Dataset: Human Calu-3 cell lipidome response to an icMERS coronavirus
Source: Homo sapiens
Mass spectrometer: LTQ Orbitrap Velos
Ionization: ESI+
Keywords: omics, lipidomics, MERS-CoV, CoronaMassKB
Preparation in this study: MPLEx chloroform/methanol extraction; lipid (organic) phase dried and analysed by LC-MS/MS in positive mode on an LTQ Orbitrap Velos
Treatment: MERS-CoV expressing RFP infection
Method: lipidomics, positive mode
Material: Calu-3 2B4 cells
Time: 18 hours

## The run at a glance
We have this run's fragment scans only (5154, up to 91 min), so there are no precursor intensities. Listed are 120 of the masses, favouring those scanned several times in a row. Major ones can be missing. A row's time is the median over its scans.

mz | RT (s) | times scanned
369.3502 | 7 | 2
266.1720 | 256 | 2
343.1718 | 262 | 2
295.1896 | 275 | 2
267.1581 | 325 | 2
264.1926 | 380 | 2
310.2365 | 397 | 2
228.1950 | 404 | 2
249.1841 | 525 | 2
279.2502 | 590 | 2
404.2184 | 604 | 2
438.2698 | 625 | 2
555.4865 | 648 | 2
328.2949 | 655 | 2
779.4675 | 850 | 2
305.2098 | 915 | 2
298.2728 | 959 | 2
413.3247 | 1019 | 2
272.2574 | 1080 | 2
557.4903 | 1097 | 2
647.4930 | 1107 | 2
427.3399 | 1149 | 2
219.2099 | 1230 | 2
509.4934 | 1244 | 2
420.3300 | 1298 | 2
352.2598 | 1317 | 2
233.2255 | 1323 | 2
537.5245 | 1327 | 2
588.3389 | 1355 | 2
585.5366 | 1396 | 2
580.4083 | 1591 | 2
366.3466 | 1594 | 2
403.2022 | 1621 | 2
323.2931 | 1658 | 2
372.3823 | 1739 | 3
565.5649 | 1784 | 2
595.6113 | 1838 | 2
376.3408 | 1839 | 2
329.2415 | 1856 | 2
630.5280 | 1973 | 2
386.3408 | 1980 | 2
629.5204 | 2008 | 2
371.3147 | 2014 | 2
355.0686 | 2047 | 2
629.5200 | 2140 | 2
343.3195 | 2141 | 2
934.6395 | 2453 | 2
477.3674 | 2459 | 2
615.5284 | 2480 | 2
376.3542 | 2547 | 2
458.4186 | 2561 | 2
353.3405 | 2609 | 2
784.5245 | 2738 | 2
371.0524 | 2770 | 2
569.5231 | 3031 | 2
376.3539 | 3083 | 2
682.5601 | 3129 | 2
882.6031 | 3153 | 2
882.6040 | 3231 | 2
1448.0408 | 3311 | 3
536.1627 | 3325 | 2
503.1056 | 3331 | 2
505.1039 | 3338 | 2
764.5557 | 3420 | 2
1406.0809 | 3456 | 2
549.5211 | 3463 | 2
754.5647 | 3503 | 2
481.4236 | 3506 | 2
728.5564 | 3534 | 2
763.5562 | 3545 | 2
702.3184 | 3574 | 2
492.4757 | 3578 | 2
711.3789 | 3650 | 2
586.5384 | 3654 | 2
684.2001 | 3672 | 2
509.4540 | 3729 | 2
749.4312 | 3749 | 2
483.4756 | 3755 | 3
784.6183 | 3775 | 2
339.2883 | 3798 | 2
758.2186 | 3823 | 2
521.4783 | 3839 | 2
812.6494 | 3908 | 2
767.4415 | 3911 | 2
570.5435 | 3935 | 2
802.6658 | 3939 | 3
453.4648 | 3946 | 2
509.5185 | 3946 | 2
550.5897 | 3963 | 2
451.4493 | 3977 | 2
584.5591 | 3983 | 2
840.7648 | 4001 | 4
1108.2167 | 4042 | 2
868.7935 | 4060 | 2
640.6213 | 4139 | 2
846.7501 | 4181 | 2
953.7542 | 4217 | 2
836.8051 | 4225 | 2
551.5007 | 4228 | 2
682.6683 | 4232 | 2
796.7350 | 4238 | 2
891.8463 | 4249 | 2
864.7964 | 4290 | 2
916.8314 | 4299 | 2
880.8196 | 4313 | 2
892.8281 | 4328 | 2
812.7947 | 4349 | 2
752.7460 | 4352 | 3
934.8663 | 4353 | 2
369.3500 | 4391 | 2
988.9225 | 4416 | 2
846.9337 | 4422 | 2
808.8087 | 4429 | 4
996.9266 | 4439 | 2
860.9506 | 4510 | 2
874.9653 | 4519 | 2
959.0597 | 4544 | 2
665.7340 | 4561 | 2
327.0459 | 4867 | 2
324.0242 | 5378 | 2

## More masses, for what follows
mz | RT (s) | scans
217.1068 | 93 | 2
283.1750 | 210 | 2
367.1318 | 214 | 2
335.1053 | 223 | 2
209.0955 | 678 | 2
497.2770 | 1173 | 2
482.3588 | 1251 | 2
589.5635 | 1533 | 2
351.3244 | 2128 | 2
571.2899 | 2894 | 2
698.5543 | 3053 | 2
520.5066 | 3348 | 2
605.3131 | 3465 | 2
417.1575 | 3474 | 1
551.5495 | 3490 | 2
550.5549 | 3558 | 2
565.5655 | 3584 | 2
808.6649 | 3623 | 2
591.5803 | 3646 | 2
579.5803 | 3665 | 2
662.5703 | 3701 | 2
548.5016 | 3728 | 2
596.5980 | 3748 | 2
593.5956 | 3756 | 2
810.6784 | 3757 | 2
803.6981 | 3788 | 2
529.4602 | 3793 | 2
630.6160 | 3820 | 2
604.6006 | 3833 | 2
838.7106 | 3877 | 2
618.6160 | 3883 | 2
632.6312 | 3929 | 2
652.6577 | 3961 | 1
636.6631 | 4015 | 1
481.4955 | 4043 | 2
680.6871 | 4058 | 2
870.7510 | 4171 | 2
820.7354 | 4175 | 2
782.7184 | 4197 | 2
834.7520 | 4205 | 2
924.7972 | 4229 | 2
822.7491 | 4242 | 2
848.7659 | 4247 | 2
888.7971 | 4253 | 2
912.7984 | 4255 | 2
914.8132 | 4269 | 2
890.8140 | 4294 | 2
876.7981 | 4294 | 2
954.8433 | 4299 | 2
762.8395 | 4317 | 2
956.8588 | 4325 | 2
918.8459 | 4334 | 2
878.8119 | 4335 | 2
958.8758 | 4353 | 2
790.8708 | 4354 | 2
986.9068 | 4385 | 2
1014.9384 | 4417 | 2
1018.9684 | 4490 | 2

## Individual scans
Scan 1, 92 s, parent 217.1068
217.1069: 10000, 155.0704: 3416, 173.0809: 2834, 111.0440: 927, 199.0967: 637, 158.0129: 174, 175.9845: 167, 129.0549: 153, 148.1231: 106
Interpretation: Tentatively Lactone G (AA-DEG), O=C1CCCCC(=O)OCCOCCO1 (C10H16O5, [M+H]+). A better scan would help confirm this.
Peak formulas, by exact mass: m/z 217.1069 precursor; m/z 199.0967 C10H15O4+ (loss of H2O); m/z 173.0809 C8H13O4+ (loss of C2H4O); m/z 155.0704 C8H11O3+ (loss of C2H6O2); m/z 129.0549 C6H9O3+ (loss of C4H8O2); m/z 111.0440 C6H7O2+
Possible structures (probability): Lactone G (AA-DEG), O=C1CCCCC(=O)OCCOCCO1 as [M+H]+: 0.58; bis(2-hydroxyethyl) hexanedioate, O=C(CCCCC(=O)OCCO)OCCO as [M+H-H2O]+: 0.05; other: 0.37

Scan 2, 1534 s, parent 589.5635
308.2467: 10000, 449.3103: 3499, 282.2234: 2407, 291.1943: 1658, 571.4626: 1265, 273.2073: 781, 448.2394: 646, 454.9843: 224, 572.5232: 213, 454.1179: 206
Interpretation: [M+H]+ of C38H72N2O2; a weak lead is Ethylene dioleamide, CCCCCCCCC=CCCCCCCCC(=O)NCCNC(=O)CCCCCCCC=CCCCCCCCC or something close to it. A better scan would help confirm this.
Peak formulas, by exact mass: m/z 308.2467 C18H32N2O2+•
Possible structures for C38H72N2O2 [M+H]+ (probability): Ethylene dioleamide, CCCCCCCCC=CCCCCCCCC(=O)NCCNC(=O)CCCCCCCC=CCCCCCCCC: 0.19; other: 0.81

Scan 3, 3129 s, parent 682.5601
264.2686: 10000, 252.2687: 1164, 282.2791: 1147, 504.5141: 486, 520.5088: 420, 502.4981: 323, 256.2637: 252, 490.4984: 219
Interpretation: Probably HexCer 34:1;O2, C40H77NO8, as [M+H-H2O]+.
Peak formulas, by exact mass: m/z 520.5088 C34H66NO2+; m/z 504.5141 C34H66NO+; m/z 282.2791 C18H36NO+; m/z 264.2686 C18H34N+; m/z 252.2687 C17H34N+

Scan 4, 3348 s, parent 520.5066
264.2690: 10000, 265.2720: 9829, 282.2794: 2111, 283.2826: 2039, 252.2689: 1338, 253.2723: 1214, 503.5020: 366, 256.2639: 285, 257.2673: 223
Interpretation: Level 3: Cer 18:1;O2/16:0 | C34H67NO3 | [M+H-H2O]+.
Peak formulas, by exact mass: m/z 282.2794 C18H36NO+; m/z 264.2690 C18H34N+; m/z 252.2689 C17H34N+

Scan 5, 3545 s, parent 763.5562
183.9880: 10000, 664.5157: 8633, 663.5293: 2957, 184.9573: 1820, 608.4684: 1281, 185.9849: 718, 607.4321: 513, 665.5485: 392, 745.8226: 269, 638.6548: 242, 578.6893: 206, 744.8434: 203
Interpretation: A weak lead: PS O-34:2, C40H76NO9P, [M+NH4]+.
Peak formulas, by exact mass: m/z 663.5293 C39H71N2O6+; m/z 607.4321 C32H64O8P+

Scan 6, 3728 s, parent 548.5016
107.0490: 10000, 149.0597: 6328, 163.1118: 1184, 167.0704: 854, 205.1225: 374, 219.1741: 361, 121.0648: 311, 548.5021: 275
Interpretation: [M+NH4]+ of C35H62O3; probably Irganox 1076, CCCCCCCCCCCCCCCCCCOC(=O)CCc1cc(C(C)(C)C)c(O)c(C(C)(C)C)c1 or a near isomer. Likely class: Fatty Acyls.
Peak formulas, by exact mass: m/z 548.5021 precursor; m/z 167.0704 C9H11O3+; m/z 163.1118 C11H15O+; m/z 149.0597 C9H9O2+; m/z 107.0490 C7H7O+

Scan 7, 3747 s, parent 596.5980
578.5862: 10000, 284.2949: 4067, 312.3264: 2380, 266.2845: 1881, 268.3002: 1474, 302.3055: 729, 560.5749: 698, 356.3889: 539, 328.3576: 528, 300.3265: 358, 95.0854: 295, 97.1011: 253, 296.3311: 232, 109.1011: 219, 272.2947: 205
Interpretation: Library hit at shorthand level: Cer 38:0;O2 | C38H77NO3 | [M+H]+. Class: ceramide.
Peak formulas, by exact mass: m/z 578.5862 C38H76NO2+ (loss of H2O); m/z 560.5749 C38H74NO+ (loss of 2 H2O); m/z 312.3264 C20H42NO+; m/z 302.3055 C18H40NO2+; m/z 284.2949 C18H38NO+; m/z 266.2845 C18H36N+; m/z 109.1011 C8H13+; m/z 97.1011 C7H13+; m/z 95.0854 C7H11+

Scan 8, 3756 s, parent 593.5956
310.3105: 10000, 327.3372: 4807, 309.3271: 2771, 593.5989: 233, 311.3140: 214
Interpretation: [M+H]+ of C38H76N2O2; probably CCCCCCCCCCCCCCCCCC(=O)NCCNC(=O)CCCCCCCCCCCCCCCCC or a near isomer.
Peak formulas, by exact mass: m/z 593.5989 precursor; m/z 327.3372 C20H43N2O+; m/z 310.3105 C20H40NO+; m/z 309.3271 C20H41N2+

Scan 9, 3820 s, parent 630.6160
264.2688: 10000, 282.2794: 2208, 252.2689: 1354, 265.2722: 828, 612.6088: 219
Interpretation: Fragments are those of a ceramide. Mass fits Cer 18:1;O2/24:1, C42H81NO3, as [M+H-H2O]+.
Peak formulas, by exact mass: m/z 282.2794 C18H36NO+; m/z 264.2688 C18H34N+; m/z 252.2689 C17H34N+

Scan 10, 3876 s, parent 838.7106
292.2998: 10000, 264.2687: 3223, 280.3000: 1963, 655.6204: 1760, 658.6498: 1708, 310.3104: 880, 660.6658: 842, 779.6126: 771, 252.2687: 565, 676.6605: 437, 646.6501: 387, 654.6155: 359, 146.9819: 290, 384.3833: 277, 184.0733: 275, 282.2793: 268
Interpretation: Fragments are those of a hexosylceramide. Mass fits HexCer 44:2;O2, C50H95NO8, as [M+H]+. Only the total of carbons and double bonds is known.
Peak formulas, by exact mass: m/z 676.6605 C44H86NO3+; m/z 660.6658 C44H86NO2+; m/z 658.6498 C44H84NO2+; m/z 310.3104 C20H40NO+; m/z 292.2998 C20H38N+; m/z 280.3000 C19H38N+; m/z 264.2687 C18H34N+; m/z 252.2687 C17H34N+

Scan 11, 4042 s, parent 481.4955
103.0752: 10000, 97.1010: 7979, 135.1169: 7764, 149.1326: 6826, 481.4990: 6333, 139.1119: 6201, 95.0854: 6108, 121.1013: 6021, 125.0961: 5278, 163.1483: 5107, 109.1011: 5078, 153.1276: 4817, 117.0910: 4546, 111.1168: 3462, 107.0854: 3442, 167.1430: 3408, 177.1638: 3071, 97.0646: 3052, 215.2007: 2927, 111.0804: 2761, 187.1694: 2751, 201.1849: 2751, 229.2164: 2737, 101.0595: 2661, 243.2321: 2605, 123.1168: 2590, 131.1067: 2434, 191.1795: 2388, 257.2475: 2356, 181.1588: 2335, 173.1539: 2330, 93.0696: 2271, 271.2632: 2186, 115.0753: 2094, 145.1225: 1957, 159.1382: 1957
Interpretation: [M+H]+ of C32H64O2; a weak lead is Methyl hentriacontanoate, CCCCCCCCCCCCCCCCCCCCCCCCCCCCCCC(=O)OC or something close to it.
Peak formulas, by exact mass: m/z 481.4990 precursor; m/z 271.2632 C17H35O2+; m/z 257.2475 C16H33O2+; m/z 243.2321 C15H31O2+; m/z 229.2164 C14H29O2+; m/z 215.2007 C13H27O2+; m/z 201.1849 C12H25O2+; m/z 191.1795 C14H23+; m/z 187.1694 C11H23O2+; m/z 181.1588 C12H21O+; m/z 177.1638 C13H21+; m/z 173.1539 C10H21O2+; m/z 167.1430 C11H19O+; m/z 163.1483 C12H19+; m/z 159.1382 C9H19O2+; m/z 153.1276 C10H17O+; m/z 149.1326 C11H17+; m/z 145.1225 C8H17O2+; m/z 139.1119 C9H15O+; m/z 135.1169 C10H15+; m/z 131.1067 C7H15O2+; m/z 125.0961 C8H13O+; m/z 123.1168 C9H15+; m/z 121.1013 C9H13+; m/z 117.0910 C6H13O2+; m/z 115.0753 C6H11O2+; m/z 111.1168 C8H15+; m/z 111.0804 C7H11O+; m/z 109.1011 C8H13+; m/z 107.0854 C8H11+; m/z 103.0752 C5H11O2+; m/z 101.0595 C5H9O2+; m/z 97.1010 C7H13+; m/z 97.0646 C6H9O+; m/z 95.0854 C7H11+; m/z 93.0696 C7H9+
Possible structures for C32H64O2 [M+H]+ (probability): Methyl hentriacontanoate, CCCCCCCCCCCCCCCCCCCCCCCCCCCCCCC(=O)OC: 0.21; ethyl triacontanoate, CCCCCCCCCCCCCCCCCCCCCCCCCCCCCC(=O)OCC: 0.05; hexyl hexacosanoate, CCCCCCCCCCCCCCCCCCCCCCCCCC(=O)OCCCCCC: 0.04; other: 0.70

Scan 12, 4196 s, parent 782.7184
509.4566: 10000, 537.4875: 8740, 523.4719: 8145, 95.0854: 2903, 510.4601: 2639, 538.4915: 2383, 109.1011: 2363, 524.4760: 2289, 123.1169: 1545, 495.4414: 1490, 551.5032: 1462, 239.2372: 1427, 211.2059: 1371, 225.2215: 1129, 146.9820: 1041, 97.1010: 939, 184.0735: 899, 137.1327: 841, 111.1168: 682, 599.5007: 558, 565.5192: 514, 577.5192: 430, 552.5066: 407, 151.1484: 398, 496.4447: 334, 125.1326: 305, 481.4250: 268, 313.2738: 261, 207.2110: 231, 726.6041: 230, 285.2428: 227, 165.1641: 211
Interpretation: Level 3: TG 45:0 | C48H92O6 | [M+NH4]+.
Peak formulas, by exact mass: m/z 565.5192 C36H69O4+; m/z 551.5032 C35H67O4+; m/z 537.4875 C34H65O4+; m/z 523.4719 C33H63O4+; m/z 509.4566 C32H61O4+; m/z 495.4414 C31H59O4+; m/z 239.2372 C16H31O+; m/z 225.2215 C15H29O+; m/z 211.2059 C14H27O+; m/z 137.1327 C10H17+; m/z 123.1169 C9H15+; m/z 111.1168 C8H15+; m/z 109.1011 C8H13+; m/z 97.1010 C7H13+; m/z 95.0854 C7H11+

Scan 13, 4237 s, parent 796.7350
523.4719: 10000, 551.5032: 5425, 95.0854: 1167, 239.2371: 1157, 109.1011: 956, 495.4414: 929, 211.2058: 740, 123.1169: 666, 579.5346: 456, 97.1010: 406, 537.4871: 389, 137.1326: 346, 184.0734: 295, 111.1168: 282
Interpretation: Lipid: TG 46:0 (C49H94O6, [M+NH4]+). Only the total of carbons and double bonds is known.
Peak formulas, by exact mass: m/z 579.5346 C37H71O4+; m/z 551.5032 C35H67O4+; m/z 523.4719 C33H63O4+; m/z 495.4414 C31H59O4+; m/z 239.2371 C16H31O+; m/z 211.2058 C14H27O+; m/z 123.1169 C9H15+; m/z 109.1011 C8H13+; m/z 97.1010 C7H13+; m/z 95.0854 C7H11+

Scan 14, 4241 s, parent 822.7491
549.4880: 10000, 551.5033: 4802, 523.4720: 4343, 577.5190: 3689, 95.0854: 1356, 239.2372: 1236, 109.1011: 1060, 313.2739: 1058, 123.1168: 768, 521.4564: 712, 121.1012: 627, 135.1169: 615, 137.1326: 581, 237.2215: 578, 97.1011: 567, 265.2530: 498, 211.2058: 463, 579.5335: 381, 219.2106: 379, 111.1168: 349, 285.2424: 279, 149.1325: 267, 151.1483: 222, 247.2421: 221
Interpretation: Lipid: TG 48:1 (C51H96O6, [M+NH4]+).
Peak formulas, by exact mass: m/z 577.5190 C37H69O4+; m/z 551.5033 C35H67O4+; m/z 549.4880 C35H65O4+; m/z 523.4720 C33H63O4+; m/z 521.4564 C33H61O4+; m/z 313.2739 C19H37O3+; m/z 265.2530 C18H33O+; m/z 239.2372 C16H31O+; m/z 237.2215 C16H29O+; m/z 211.2058 C14H27O+; m/z 137.1326 C10H17+; m/z 135.1169 C10H15+; m/z 123.1168 C9H15+; m/z 121.1012 C9H13+; m/z 109.1011 C8H13+; m/z 97.1011 C7H13+; m/z 95.0854 C7H11+

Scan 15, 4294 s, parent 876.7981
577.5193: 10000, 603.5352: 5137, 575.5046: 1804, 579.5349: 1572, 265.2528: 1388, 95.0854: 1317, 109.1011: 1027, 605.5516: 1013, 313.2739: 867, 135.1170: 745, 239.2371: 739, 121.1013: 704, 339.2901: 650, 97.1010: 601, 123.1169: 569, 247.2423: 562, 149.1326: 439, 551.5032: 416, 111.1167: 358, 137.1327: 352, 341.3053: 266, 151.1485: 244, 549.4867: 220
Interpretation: [M+NH4]+ of TG 52:2, C55H102O6 (rule-based lipid annotation). Only the total of carbons and double bonds is known.
Peak formulas, by exact mass: m/z 605.5516 C39H73O4+; m/z 603.5352 C39H71O4+; m/z 579.5349 C37H71O4+; m/z 577.5193 C37H69O4+; m/z 575.5046 C37H67O4+; m/z 551.5032 C35H67O4+; m/z 339.2901 C21H39O3+; m/z 313.2739 C19H37O3+; m/z 265.2528 C18H33O+; m/z 247.2423 C18H31+; m/z 239.2371 C16H31O+; m/z 149.1326 C11H17+; m/z 135.1170 C10H15+; m/z 123.1169 C9H15+; m/z 121.1013 C9H13+; m/z 109.1011 C8H13+; m/z 97.1010 C7H13+; m/z 95.0854 C7H11+

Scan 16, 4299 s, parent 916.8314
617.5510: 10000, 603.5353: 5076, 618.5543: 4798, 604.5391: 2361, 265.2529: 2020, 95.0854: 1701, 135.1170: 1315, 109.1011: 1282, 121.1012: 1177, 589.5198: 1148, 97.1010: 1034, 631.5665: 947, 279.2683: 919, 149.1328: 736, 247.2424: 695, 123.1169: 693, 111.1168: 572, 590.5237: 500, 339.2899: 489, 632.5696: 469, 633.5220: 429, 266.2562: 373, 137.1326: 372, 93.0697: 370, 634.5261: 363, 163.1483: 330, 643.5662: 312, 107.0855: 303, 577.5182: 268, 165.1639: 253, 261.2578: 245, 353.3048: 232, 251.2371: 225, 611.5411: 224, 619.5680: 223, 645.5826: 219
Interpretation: Level 3: TG 55:3 | C58H106O6 | [M+NH4]+.
Peak formulas, by exact mass: m/z 631.5665 C41H75O4+; m/z 617.5510 C40H73O4+; m/z 603.5353 C39H71O4+; m/z 589.5198 C38H69O4+; m/z 339.2899 C21H39O3+; m/z 279.2683 C19H35O+; m/z 265.2529 C18H33O+; m/z 247.2424 C18H31+; m/z 149.1328 C11H17+; m/z 135.1170 C10H15+; m/z 123.1169 C9H15+; m/z 121.1012 C9H13+; m/z 111.1168 C8H15+; m/z 109.1011 C8H13+; m/z 97.1010 C7H13+; m/z 95.0854 C7H11+

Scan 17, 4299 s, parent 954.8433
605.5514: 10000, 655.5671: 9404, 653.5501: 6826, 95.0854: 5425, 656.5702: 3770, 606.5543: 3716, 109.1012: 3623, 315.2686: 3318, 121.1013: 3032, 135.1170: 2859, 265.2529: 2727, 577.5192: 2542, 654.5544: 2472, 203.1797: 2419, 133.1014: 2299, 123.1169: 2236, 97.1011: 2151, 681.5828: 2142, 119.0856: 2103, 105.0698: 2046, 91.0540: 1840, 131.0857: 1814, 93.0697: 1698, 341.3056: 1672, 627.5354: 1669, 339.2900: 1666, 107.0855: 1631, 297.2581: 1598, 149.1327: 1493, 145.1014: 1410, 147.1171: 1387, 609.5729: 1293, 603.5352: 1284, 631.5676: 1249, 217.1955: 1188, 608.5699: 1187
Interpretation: [M+NH4]+ of TG 58:5, C61H108O6 (rule-based lipid annotation).
Peak formulas, by exact mass: m/z 681.5828 C45H77O4+; m/z 655.5671 C43H75O4+; m/z 653.5501 C43H73O4+; m/z 631.5676 C41H75O4+; m/z 627.5354 C41H71O4+; m/z 605.5514 C39H73O4+; m/z 603.5352 C39H71O4+; m/z 577.5192 C37H69O4+; m/z 341.3056 C21H41O3+; m/z 339.2900 C21H39O3+; m/z 315.2686 C22H35O+; m/z 297.2581 C22H33+; m/z 265.2529 C18H33O+; m/z 217.1955 C16H25+; m/z 203.1797 C15H23+; m/z 149.1327 C11H17+; m/z 147.1171 C11H15+; m/z 145.1014 C11H13+; m/z 135.1170 C10H15+; m/z 133.1014 C10H13+; m/z 131.0857 C10H11+; m/z 123.1169 C9H15+; m/z 121.1013 C9H13+; m/z 119.0856 C9H11+; m/z 109.1012 C8H13+; m/z 107.0855 C8H11+; m/z 105.0698 C8H9+; m/z 97.1011 C7H13+; m/z 95.0854 C7H11+; m/z 93.0697 C7H9+; m/z 91.0540 C7H7+

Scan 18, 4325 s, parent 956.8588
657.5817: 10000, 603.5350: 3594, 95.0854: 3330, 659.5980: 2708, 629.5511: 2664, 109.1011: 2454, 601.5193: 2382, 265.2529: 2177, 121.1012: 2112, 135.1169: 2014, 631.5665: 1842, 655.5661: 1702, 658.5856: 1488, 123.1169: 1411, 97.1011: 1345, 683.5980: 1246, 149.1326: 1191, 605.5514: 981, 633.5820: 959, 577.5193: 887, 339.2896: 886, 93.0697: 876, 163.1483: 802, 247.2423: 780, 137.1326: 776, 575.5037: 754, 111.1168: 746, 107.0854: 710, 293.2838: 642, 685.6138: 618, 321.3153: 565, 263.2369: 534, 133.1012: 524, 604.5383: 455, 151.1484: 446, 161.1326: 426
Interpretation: triacylglycerol; TG 58:4; C61H110O6; [M+NH4]+.
Peak formulas, by exact mass: m/z 685.6138 C45H81O4+; m/z 683.5980 C45H79O4+; m/z 659.5980 C43H79O4+; m/z 657.5817 C43H77O4+; m/z 655.5661 C43H75O4+; m/z 633.5820 C41H77O4+; m/z 631.5665 C41H75O4+; m/z 629.5511 C41H73O4+; m/z 605.5514 C39H73O4+; m/z 603.5350 C39H71O4+; m/z 601.5193 C39H69O4+; m/z 577.5193 C37H69O4+; m/z 575.5037 C37H67O4+; m/z 339.2896 C21H39O3+; m/z 321.3153 C22H41O+; m/z 293.2838 C20H37O+; m/z 265.2529 C18H33O+; m/z 263.2369 C18H31O+; m/z 247.2423 C18H31+; m/z 163.1483 C12H19+; m/z 161.1326 C12H17+; m/z 151.1484 C11H19+; m/z 149.1326 C11H17+; m/z 137.1326 C10H17+; m/z 135.1169 C10H15+; m/z 133.1012 C10H13+; m/z 123.1169 C9H15+; m/z 121.1012 C9H13+; m/z 111.1168 C8H15+; m/z 109.1011 C8H13+; m/z 107.0854 C8H11+; m/z 97.1011 C7H13+; m/z 95.0854 C7H11+; m/z 93.0697 C7H9+

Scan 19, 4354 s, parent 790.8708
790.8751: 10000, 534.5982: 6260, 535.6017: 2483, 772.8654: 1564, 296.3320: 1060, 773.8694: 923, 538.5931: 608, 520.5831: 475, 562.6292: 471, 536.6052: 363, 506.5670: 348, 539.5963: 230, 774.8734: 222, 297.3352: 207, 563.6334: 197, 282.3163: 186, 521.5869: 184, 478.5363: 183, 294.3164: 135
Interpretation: [M+H]+ of C54H111NO; a weak lead is N,N-dioctadecyloctadecan-1-amine oxide, CCCCCCCCCCCCCCCCCC[N+]([O-])(CCCCCCCCCCCCCCCCCC)CCCCCCCCCCCCCCCCCC or something close to it.
Peak formulas, by exact mass: m/z 790.8751 precursor; m/z 772.8654 C54H110N+ (loss of H2O); m/z 562.6292 C39H80N+; m/z 538.5931 C36H76NO+; m/z 534.5982 C37H76N+; m/z 520.5831 C36H74N+; m/z 506.5670 C35H72N+; m/z 296.3320 C20H42N+

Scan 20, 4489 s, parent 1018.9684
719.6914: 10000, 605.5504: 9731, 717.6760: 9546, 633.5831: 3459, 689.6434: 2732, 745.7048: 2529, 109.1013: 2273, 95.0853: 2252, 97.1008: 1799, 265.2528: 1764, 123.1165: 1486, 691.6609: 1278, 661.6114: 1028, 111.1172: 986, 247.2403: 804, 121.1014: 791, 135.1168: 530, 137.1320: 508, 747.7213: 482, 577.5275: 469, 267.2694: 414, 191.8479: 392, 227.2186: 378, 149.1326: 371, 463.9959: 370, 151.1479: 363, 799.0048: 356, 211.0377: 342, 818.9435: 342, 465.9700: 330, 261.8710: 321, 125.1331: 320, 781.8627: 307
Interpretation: Lipid: TG 62:1 (C65H124O6, [M+NH4]+).
Peak formulas, by exact mass: m/z 747.7213 C49H95O4+; m/z 745.7048 C49H93O4+; m/z 719.6914 C47H91O4+; m/z 717.6760 C47H89O4+; m/z 691.6609 C45H87O4+; m/z 689.6434 C45H85O4+; m/z 661.6114 C43H81O4+; m/z 633.5831 C41H77O4+; m/z 605.5504 C39H73O4+; m/z 267.2694 C18H35O+; m/z 265.2528 C18H33O+; m/z 137.1320 C10H17+; m/z 135.1168 C10H15+; m/z 123.1165 C9H15+; m/z 121.1014 C9H13+; m/z 111.1172 C8H15+; m/z 109.1013 C8H13+; m/z 97.1008 C7H13+; m/z 95.0853 C7H11+

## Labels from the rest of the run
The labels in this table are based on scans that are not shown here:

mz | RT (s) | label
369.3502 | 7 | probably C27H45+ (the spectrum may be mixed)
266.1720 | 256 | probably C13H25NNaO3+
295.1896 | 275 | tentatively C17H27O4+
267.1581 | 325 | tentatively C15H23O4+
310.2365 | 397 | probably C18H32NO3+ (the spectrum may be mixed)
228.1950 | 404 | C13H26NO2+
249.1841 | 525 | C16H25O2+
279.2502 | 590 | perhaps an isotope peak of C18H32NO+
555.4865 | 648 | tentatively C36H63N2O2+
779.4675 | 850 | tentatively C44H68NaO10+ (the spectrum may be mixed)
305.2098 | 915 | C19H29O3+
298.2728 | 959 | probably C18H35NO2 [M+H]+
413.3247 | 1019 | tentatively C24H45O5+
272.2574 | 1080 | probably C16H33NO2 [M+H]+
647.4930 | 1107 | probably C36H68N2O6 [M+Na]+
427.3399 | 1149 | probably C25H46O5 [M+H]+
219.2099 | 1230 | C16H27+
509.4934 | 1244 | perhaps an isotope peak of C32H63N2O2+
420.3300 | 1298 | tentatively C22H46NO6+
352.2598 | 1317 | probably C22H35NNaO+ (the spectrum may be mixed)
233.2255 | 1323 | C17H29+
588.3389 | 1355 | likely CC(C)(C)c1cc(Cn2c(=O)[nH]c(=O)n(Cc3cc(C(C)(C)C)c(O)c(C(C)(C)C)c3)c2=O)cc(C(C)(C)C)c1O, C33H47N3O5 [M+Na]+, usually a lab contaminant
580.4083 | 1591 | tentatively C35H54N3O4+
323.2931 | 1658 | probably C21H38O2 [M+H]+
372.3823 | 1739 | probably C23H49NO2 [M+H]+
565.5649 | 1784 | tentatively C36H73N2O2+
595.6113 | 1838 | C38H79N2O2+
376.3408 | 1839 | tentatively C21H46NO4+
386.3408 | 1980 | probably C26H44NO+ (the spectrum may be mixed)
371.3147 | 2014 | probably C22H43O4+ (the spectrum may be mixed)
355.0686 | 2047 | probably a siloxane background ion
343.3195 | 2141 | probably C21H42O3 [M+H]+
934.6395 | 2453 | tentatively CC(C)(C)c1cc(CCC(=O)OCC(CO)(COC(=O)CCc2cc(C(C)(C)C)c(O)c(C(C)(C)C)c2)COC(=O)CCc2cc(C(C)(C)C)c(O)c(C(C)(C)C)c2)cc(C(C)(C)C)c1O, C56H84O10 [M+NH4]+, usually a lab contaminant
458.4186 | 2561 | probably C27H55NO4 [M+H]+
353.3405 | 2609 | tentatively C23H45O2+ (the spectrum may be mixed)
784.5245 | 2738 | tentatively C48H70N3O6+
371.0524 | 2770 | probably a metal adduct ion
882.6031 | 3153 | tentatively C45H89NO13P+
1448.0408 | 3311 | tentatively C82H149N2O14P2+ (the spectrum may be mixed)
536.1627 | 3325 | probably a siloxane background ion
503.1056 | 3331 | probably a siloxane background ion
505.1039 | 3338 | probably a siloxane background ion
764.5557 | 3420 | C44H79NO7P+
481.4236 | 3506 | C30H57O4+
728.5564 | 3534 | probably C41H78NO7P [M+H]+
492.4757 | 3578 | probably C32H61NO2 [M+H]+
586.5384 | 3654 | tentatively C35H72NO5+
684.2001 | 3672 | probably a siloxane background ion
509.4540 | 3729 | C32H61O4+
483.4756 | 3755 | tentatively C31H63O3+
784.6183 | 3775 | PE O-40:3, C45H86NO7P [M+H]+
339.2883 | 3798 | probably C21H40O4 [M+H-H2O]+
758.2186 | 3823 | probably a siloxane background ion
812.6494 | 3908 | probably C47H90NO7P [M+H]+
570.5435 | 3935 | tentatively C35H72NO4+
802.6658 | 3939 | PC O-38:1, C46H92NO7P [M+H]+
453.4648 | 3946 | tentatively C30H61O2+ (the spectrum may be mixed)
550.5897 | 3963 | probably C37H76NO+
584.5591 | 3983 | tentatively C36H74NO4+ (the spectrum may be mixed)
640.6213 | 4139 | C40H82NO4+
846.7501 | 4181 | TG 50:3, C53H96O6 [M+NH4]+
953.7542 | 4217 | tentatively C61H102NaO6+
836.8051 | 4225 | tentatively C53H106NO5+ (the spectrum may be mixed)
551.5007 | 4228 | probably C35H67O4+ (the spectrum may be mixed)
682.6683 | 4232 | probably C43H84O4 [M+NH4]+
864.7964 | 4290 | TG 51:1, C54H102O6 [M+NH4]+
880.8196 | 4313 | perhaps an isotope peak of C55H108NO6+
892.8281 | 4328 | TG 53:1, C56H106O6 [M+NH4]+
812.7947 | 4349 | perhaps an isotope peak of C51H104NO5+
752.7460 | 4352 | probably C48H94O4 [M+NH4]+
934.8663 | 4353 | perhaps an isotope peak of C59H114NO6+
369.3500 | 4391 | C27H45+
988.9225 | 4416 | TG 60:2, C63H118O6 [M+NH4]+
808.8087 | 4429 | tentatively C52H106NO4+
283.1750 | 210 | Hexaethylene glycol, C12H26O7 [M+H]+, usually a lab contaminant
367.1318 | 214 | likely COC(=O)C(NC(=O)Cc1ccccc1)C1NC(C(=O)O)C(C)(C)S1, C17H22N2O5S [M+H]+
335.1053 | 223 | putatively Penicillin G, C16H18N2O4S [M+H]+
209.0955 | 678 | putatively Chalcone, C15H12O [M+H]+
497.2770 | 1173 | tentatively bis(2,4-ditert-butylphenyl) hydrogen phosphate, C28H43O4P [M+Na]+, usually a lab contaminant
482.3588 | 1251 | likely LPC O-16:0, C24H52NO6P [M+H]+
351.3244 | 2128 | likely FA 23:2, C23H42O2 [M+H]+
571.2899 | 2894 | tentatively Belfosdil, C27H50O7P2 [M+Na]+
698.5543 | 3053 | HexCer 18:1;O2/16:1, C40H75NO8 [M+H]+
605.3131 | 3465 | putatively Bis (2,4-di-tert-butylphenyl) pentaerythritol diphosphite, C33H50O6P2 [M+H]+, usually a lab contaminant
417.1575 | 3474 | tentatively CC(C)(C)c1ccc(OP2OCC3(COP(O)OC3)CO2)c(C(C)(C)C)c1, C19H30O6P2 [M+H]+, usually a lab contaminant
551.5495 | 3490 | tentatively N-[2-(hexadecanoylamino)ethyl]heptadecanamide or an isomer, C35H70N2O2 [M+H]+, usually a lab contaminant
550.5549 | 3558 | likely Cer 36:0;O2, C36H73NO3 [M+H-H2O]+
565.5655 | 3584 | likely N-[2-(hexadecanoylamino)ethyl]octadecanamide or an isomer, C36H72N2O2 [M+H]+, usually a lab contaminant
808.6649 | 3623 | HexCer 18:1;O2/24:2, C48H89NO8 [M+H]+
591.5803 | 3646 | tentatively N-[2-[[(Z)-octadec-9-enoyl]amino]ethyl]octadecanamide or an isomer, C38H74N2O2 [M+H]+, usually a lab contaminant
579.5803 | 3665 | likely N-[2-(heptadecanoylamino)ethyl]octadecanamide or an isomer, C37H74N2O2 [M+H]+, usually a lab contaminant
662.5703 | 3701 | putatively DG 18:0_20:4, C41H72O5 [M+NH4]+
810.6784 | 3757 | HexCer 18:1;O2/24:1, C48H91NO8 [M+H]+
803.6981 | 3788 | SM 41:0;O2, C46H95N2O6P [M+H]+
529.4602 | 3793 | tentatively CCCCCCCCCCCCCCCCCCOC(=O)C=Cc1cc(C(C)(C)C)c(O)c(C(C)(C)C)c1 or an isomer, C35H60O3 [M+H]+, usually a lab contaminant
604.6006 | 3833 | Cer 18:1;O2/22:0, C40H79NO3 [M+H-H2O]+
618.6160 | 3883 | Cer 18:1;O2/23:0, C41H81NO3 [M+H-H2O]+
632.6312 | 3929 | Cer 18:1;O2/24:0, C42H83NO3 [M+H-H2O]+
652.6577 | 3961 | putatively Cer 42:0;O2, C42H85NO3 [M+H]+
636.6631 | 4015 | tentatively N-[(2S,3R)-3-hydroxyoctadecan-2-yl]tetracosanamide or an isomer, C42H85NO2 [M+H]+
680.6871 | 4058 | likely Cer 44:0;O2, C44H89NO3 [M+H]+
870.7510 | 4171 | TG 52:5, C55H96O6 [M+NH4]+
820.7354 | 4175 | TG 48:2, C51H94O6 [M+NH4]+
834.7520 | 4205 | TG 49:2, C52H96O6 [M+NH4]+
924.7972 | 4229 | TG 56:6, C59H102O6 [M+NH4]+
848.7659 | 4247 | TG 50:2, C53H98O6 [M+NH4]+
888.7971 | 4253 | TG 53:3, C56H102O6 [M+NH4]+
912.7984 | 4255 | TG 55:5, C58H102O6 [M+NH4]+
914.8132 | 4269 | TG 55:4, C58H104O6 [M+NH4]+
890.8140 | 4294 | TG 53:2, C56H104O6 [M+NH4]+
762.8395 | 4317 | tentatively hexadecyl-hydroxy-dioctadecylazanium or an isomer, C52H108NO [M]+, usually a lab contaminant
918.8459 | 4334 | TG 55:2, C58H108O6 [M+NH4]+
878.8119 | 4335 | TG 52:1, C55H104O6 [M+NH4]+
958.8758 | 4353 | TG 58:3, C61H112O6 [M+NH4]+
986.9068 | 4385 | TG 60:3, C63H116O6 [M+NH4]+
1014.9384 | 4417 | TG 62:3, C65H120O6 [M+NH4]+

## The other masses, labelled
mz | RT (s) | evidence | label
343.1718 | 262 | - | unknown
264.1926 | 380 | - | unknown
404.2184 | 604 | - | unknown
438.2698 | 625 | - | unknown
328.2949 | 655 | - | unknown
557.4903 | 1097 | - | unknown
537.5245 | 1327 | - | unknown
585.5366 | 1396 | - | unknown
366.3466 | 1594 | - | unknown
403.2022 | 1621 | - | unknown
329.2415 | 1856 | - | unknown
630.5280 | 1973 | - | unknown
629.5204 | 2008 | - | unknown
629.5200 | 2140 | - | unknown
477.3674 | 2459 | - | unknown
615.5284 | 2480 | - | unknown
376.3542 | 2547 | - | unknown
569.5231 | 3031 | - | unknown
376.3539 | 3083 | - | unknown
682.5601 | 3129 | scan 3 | likely HexCer 34:1;O2, C40H77NO8 [M+H-H2O]+
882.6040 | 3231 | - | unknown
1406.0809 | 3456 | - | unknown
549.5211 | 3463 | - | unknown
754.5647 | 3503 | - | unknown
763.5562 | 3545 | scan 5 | tentatively PS O-34:2, C40H76NO9P [M+NH4]+
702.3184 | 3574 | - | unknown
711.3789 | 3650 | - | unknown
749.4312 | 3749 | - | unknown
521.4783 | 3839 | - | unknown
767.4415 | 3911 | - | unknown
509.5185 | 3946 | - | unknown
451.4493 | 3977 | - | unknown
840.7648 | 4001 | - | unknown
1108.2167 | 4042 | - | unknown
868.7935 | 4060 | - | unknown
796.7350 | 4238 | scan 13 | TG 46:0, C49H94O6 [M+NH4]+
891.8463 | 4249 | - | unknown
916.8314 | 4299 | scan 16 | TG 55:3, C58H106O6 [M+NH4]+
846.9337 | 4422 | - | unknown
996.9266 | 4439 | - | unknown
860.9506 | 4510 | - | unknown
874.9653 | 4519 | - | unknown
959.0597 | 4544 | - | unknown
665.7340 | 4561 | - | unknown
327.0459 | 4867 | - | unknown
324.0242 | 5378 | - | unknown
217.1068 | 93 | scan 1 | tentatively Lactone G (AA-DEG), C10H16O5 [M+H]+, usually a lab contaminant
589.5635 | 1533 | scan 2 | tentatively Ethylene dioleamide or an isomer, C38H72N2O2 [M+H]+, usually a lab contaminant
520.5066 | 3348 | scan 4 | Cer 18:1;O2/16:0, C34H67NO3 [M+H-H2O]+
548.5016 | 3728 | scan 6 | likely Irganox 1076 or an isomer, C35H62O3 [M+NH4]+, usually a lab contaminant
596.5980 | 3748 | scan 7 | putatively Cer 38:0;O2, C38H77NO3 [M+H]+
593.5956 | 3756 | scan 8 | likely CCCCCCCCCCCCCCCCCC(=O)NCCNC(=O)CCCCCCCCCCCCCCCCC or an isomer, C38H76N2O2 [M+H]+, usually a lab contaminant
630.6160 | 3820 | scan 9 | Cer 18:1;O2/24:1, C42H81NO3 [M+H-H2O]+
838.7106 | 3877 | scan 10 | HexCer 44:2;O2, C50H95NO8 [M+H]+
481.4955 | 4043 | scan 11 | tentatively Methyl hentriacontanoate or an isomer, C32H64O2 [M+H]+
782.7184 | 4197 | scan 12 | TG 45:0, C48H92O6 [M+NH4]+
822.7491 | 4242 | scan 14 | TG 48:1, C51H96O6 [M+NH4]+
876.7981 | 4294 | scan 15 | TG 52:2, C55H102O6 [M+NH4]+
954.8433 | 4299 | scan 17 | TG 58:5, C61H108O6 [M+NH4]+
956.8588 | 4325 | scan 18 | TG 58:4, C61H110O6 [M+NH4]+
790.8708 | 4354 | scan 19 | tentatively N,N-dioctadecyloctadecan-1-amine oxide or an isomer, C54H111NO [M+H]+, usually a lab contaminant
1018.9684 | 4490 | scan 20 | TG 62:1, C65H124O6 [M+NH4]+

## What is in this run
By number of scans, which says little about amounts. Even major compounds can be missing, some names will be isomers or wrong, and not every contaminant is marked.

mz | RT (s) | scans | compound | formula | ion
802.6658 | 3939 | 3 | PC O-38:1 | C46H92NO7P | [M+H]+
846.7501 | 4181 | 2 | TG 50:3 | C53H96O6 | [M+NH4]+
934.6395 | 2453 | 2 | tentatively CC(C)(C)c1cc(CCC(=O)OCC(CO)(COC(=O)CCc2cc(C(C)(C)C)c(O)c(C(C)(C)C)c2)COC(=O)CCc2cc(C(C)(C)C)c(O)c(C(C)(C)C)c2)cc(C(C)(C)C)c1O, usually a lab contaminant | C56H84O10 | [M+NH4]+
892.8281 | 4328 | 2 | TG 53:1 | C56H106O6 | [M+NH4]+
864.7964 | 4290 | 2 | TG 51:1 | C54H102O6 | [M+NH4]+
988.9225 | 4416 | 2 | TG 60:2 | C63H118O6 | [M+NH4]+
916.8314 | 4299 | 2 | TG 55:3 | C58H106O6 | [M+NH4]+
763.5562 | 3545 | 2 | tentatively PS O-34:2 | C40H76NO9P | [M+NH4]+
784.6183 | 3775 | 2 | PE O-40:3 | C45H86NO7P | [M+H]+
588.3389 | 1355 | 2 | likely CC(C)(C)c1cc(Cn2c(=O)[nH]c(=O)n(Cc3cc(C(C)(C)C)c(O)c(C(C)(C)C)c3)c2=O)cc(C(C)(C)C)c1O, usually a lab contaminant | C33H47N3O5 | [M+Na]+
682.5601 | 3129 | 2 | likely HexCer 34:1;O2 | C40H77NO8 | [M+H-H2O]+
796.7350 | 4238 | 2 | TG 46:0 | C49H94O6 | [M+NH4]+
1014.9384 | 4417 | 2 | TG 62:3 | C65H120O6 | [M+NH4]+
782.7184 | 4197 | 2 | TG 45:0 | C48H92O6 | [M+NH4]+
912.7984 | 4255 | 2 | TG 55:5 | C58H102O6 | [M+NH4]+
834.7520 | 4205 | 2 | TG 49:2 | C52H96O6 | [M+NH4]+
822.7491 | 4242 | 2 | TG 48:1 | C51H96O6 | [M+NH4]+
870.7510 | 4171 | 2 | TG 52:5 | C55H96O6 | [M+NH4]+
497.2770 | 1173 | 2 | tentatively bis(2,4-ditert-butylphenyl) hydrogen phosphate, usually a lab contaminant | C28H43O4P | [M+Na]+
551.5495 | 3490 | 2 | tentatively N-[2-(hexadecanoylamino)ethyl]heptadecanamide or an isomer, usually a lab contaminant | C35H70N2O2 | [M+H]+
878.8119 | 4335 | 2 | TG 52:1 | C55H104O6 | [M+NH4]+
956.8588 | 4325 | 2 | TG 58:4 | C61H110O6 | [M+NH4]+
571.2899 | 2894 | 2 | tentatively Belfosdil | C27H50O7P2 | [M+Na]+
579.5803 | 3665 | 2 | likely N-[2-(heptadecanoylamino)ethyl]octadecanamide or an isomer, usually a lab contaminant | C37H74N2O2 | [M+H]+
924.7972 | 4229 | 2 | TG 56:6 | C59H102O6 | [M+NH4]+
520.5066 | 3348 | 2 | Cer 18:1;O2/16:0 | C34H67NO3 | [M+H-H2O]+
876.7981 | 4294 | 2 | TG 52:2 | C55H102O6 | [M+NH4]+
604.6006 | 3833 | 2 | Cer 18:1;O2/22:0 | C40H79NO3 | [M+H-H2O]+
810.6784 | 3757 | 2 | HexCer 18:1;O2/24:1 | C48H91NO8 | [M+H]+
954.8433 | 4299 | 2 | TG 58:5 | C61H108O6 | [M+NH4]+
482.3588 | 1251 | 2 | likely LPC O-16:0 | C24H52NO6P | [M+H]+
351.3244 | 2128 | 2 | likely FA 23:2 | C23H42O2 | [M+H]+
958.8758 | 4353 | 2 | TG 58:3 | C61H112O6 | [M+NH4]+
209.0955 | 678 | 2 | putatively Chalcone | C15H12O | [M+H]+
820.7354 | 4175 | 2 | TG 48:2 | C51H94O6 | [M+NH4]+
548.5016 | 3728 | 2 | likely Irganox 1076 or an isomer, usually a lab contaminant | C35H62O3 | [M+NH4]+
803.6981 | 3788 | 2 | SM 41:0;O2 | C46H95N2O6P | [M+H]+
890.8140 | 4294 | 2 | TG 53:2 | C56H104O6 | [M+NH4]+
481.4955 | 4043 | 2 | tentatively Methyl hentriacontanoate or an isomer | C32H64O2 | [M+H]+
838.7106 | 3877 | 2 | HexCer 44:2;O2 | C50H95NO8 | [M+H]+
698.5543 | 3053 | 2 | HexCer 18:1;O2/16:1 | C40H75NO8 | [M+H]+
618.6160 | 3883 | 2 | Cer 18:1;O2/23:0 | C41H81NO3 | [M+H-H2O]+
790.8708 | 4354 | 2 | tentatively N,N-dioctadecyloctadecan-1-amine oxide or an isomer, usually a lab contaminant | C54H111NO | [M+H]+
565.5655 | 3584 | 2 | likely N-[2-(hexadecanoylamino)ethyl]octadecanamide or an isomer, usually a lab contaminant | C36H72N2O2 | [M+H]+
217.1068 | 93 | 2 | tentatively Lactone G (AA-DEG), usually a lab contaminant | C10H16O5 | [M+H]+
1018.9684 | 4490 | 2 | TG 62:1 | C65H124O6 | [M+NH4]+
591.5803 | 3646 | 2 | tentatively N-[2-[[(Z)-octadec-9-enoyl]amino]ethyl]octadecanamide or an isomer, usually a lab contaminant | C38H74N2O2 | [M+H]+
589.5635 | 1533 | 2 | tentatively Ethylene dioleamide or an isomer, usually a lab contaminant | C38H72N2O2 | [M+H]+
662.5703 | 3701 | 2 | putatively DG 18:0_20:4 | C41H72O5 | [M+NH4]+
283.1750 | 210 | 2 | Hexaethylene glycol, usually a lab contaminant | C12H26O7 | [M+H]+
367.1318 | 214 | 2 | likely COC(=O)C(NC(=O)Cc1ccccc1)C1NC(C(=O)O)C(C)(C)S1 | C17H22N2O5S | [M+H]+
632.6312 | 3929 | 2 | Cer 18:1;O2/24:0 | C42H83NO3 | [M+H-H2O]+
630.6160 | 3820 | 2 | Cer 18:1;O2/24:1 | C42H81NO3 | [M+H-H2O]+
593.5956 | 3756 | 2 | likely CCCCCCCCCCCCCCCCCC(=O)NCCNC(=O)CCCCCCCCCCCCCCCCC or an isomer, usually a lab contaminant | C38H76N2O2 | [M+H]+
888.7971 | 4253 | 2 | TG 53:3 | C56H102O6 | [M+NH4]+
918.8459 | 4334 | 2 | TG 55:2 | C58H108O6 | [M+NH4]+
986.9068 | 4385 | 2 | TG 60:3 | C63H116O6 | [M+NH4]+
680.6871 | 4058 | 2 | likely Cer 44:0;O2 | C44H89NO3 | [M+H]+
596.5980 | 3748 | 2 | putatively Cer 38:0;O2 | C38H77NO3 | [M+H]+
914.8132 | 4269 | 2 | TG 55:4 | C58H104O6 | [M+NH4]+
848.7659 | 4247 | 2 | TG 50:2 | C53H98O6 | [M+NH4]+
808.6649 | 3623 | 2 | HexCer 18:1;O2/24:2 | C48H89NO8 | [M+H]+
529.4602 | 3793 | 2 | tentatively CCCCCCCCCCCCCCCCCCOC(=O)C=Cc1cc(C(C)(C)C)c(O)c(C(C)(C)C)c1 or an isomer, usually a lab contaminant | C35H60O3 | [M+H]+
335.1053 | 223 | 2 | putatively Penicillin G | C16H18N2O4S | [M+H]+
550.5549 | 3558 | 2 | likely Cer 36:0;O2 | C36H73NO3 | [M+H-H2O]+
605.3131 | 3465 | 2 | putatively Bis (2,4-di-tert-butylphenyl) pentaerythritol diphosphite, usually a lab contaminant | C33H50O6P2 | [M+H]+
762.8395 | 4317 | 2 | tentatively hexadecyl-hydroxy-dioctadecylazanium or an isomer, usually a lab contaminant | C52H108NO | [M]+
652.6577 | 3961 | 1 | putatively Cer 42:0;O2 | C42H85NO3 | [M+H]+
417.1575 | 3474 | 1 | tentatively CC(C)(C)c1ccc(OP2OCC3(COP(O)OC3)CO2)c(C(C)(C)C)c1, usually a lab contaminant | C19H30O6P2 | [M+H]+
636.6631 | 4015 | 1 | tentatively N-[(2S,3R)-3-hydroxyoctadecan-2-yl]tetracosanamide or an isomer | C42H85NO2 | [M+H]+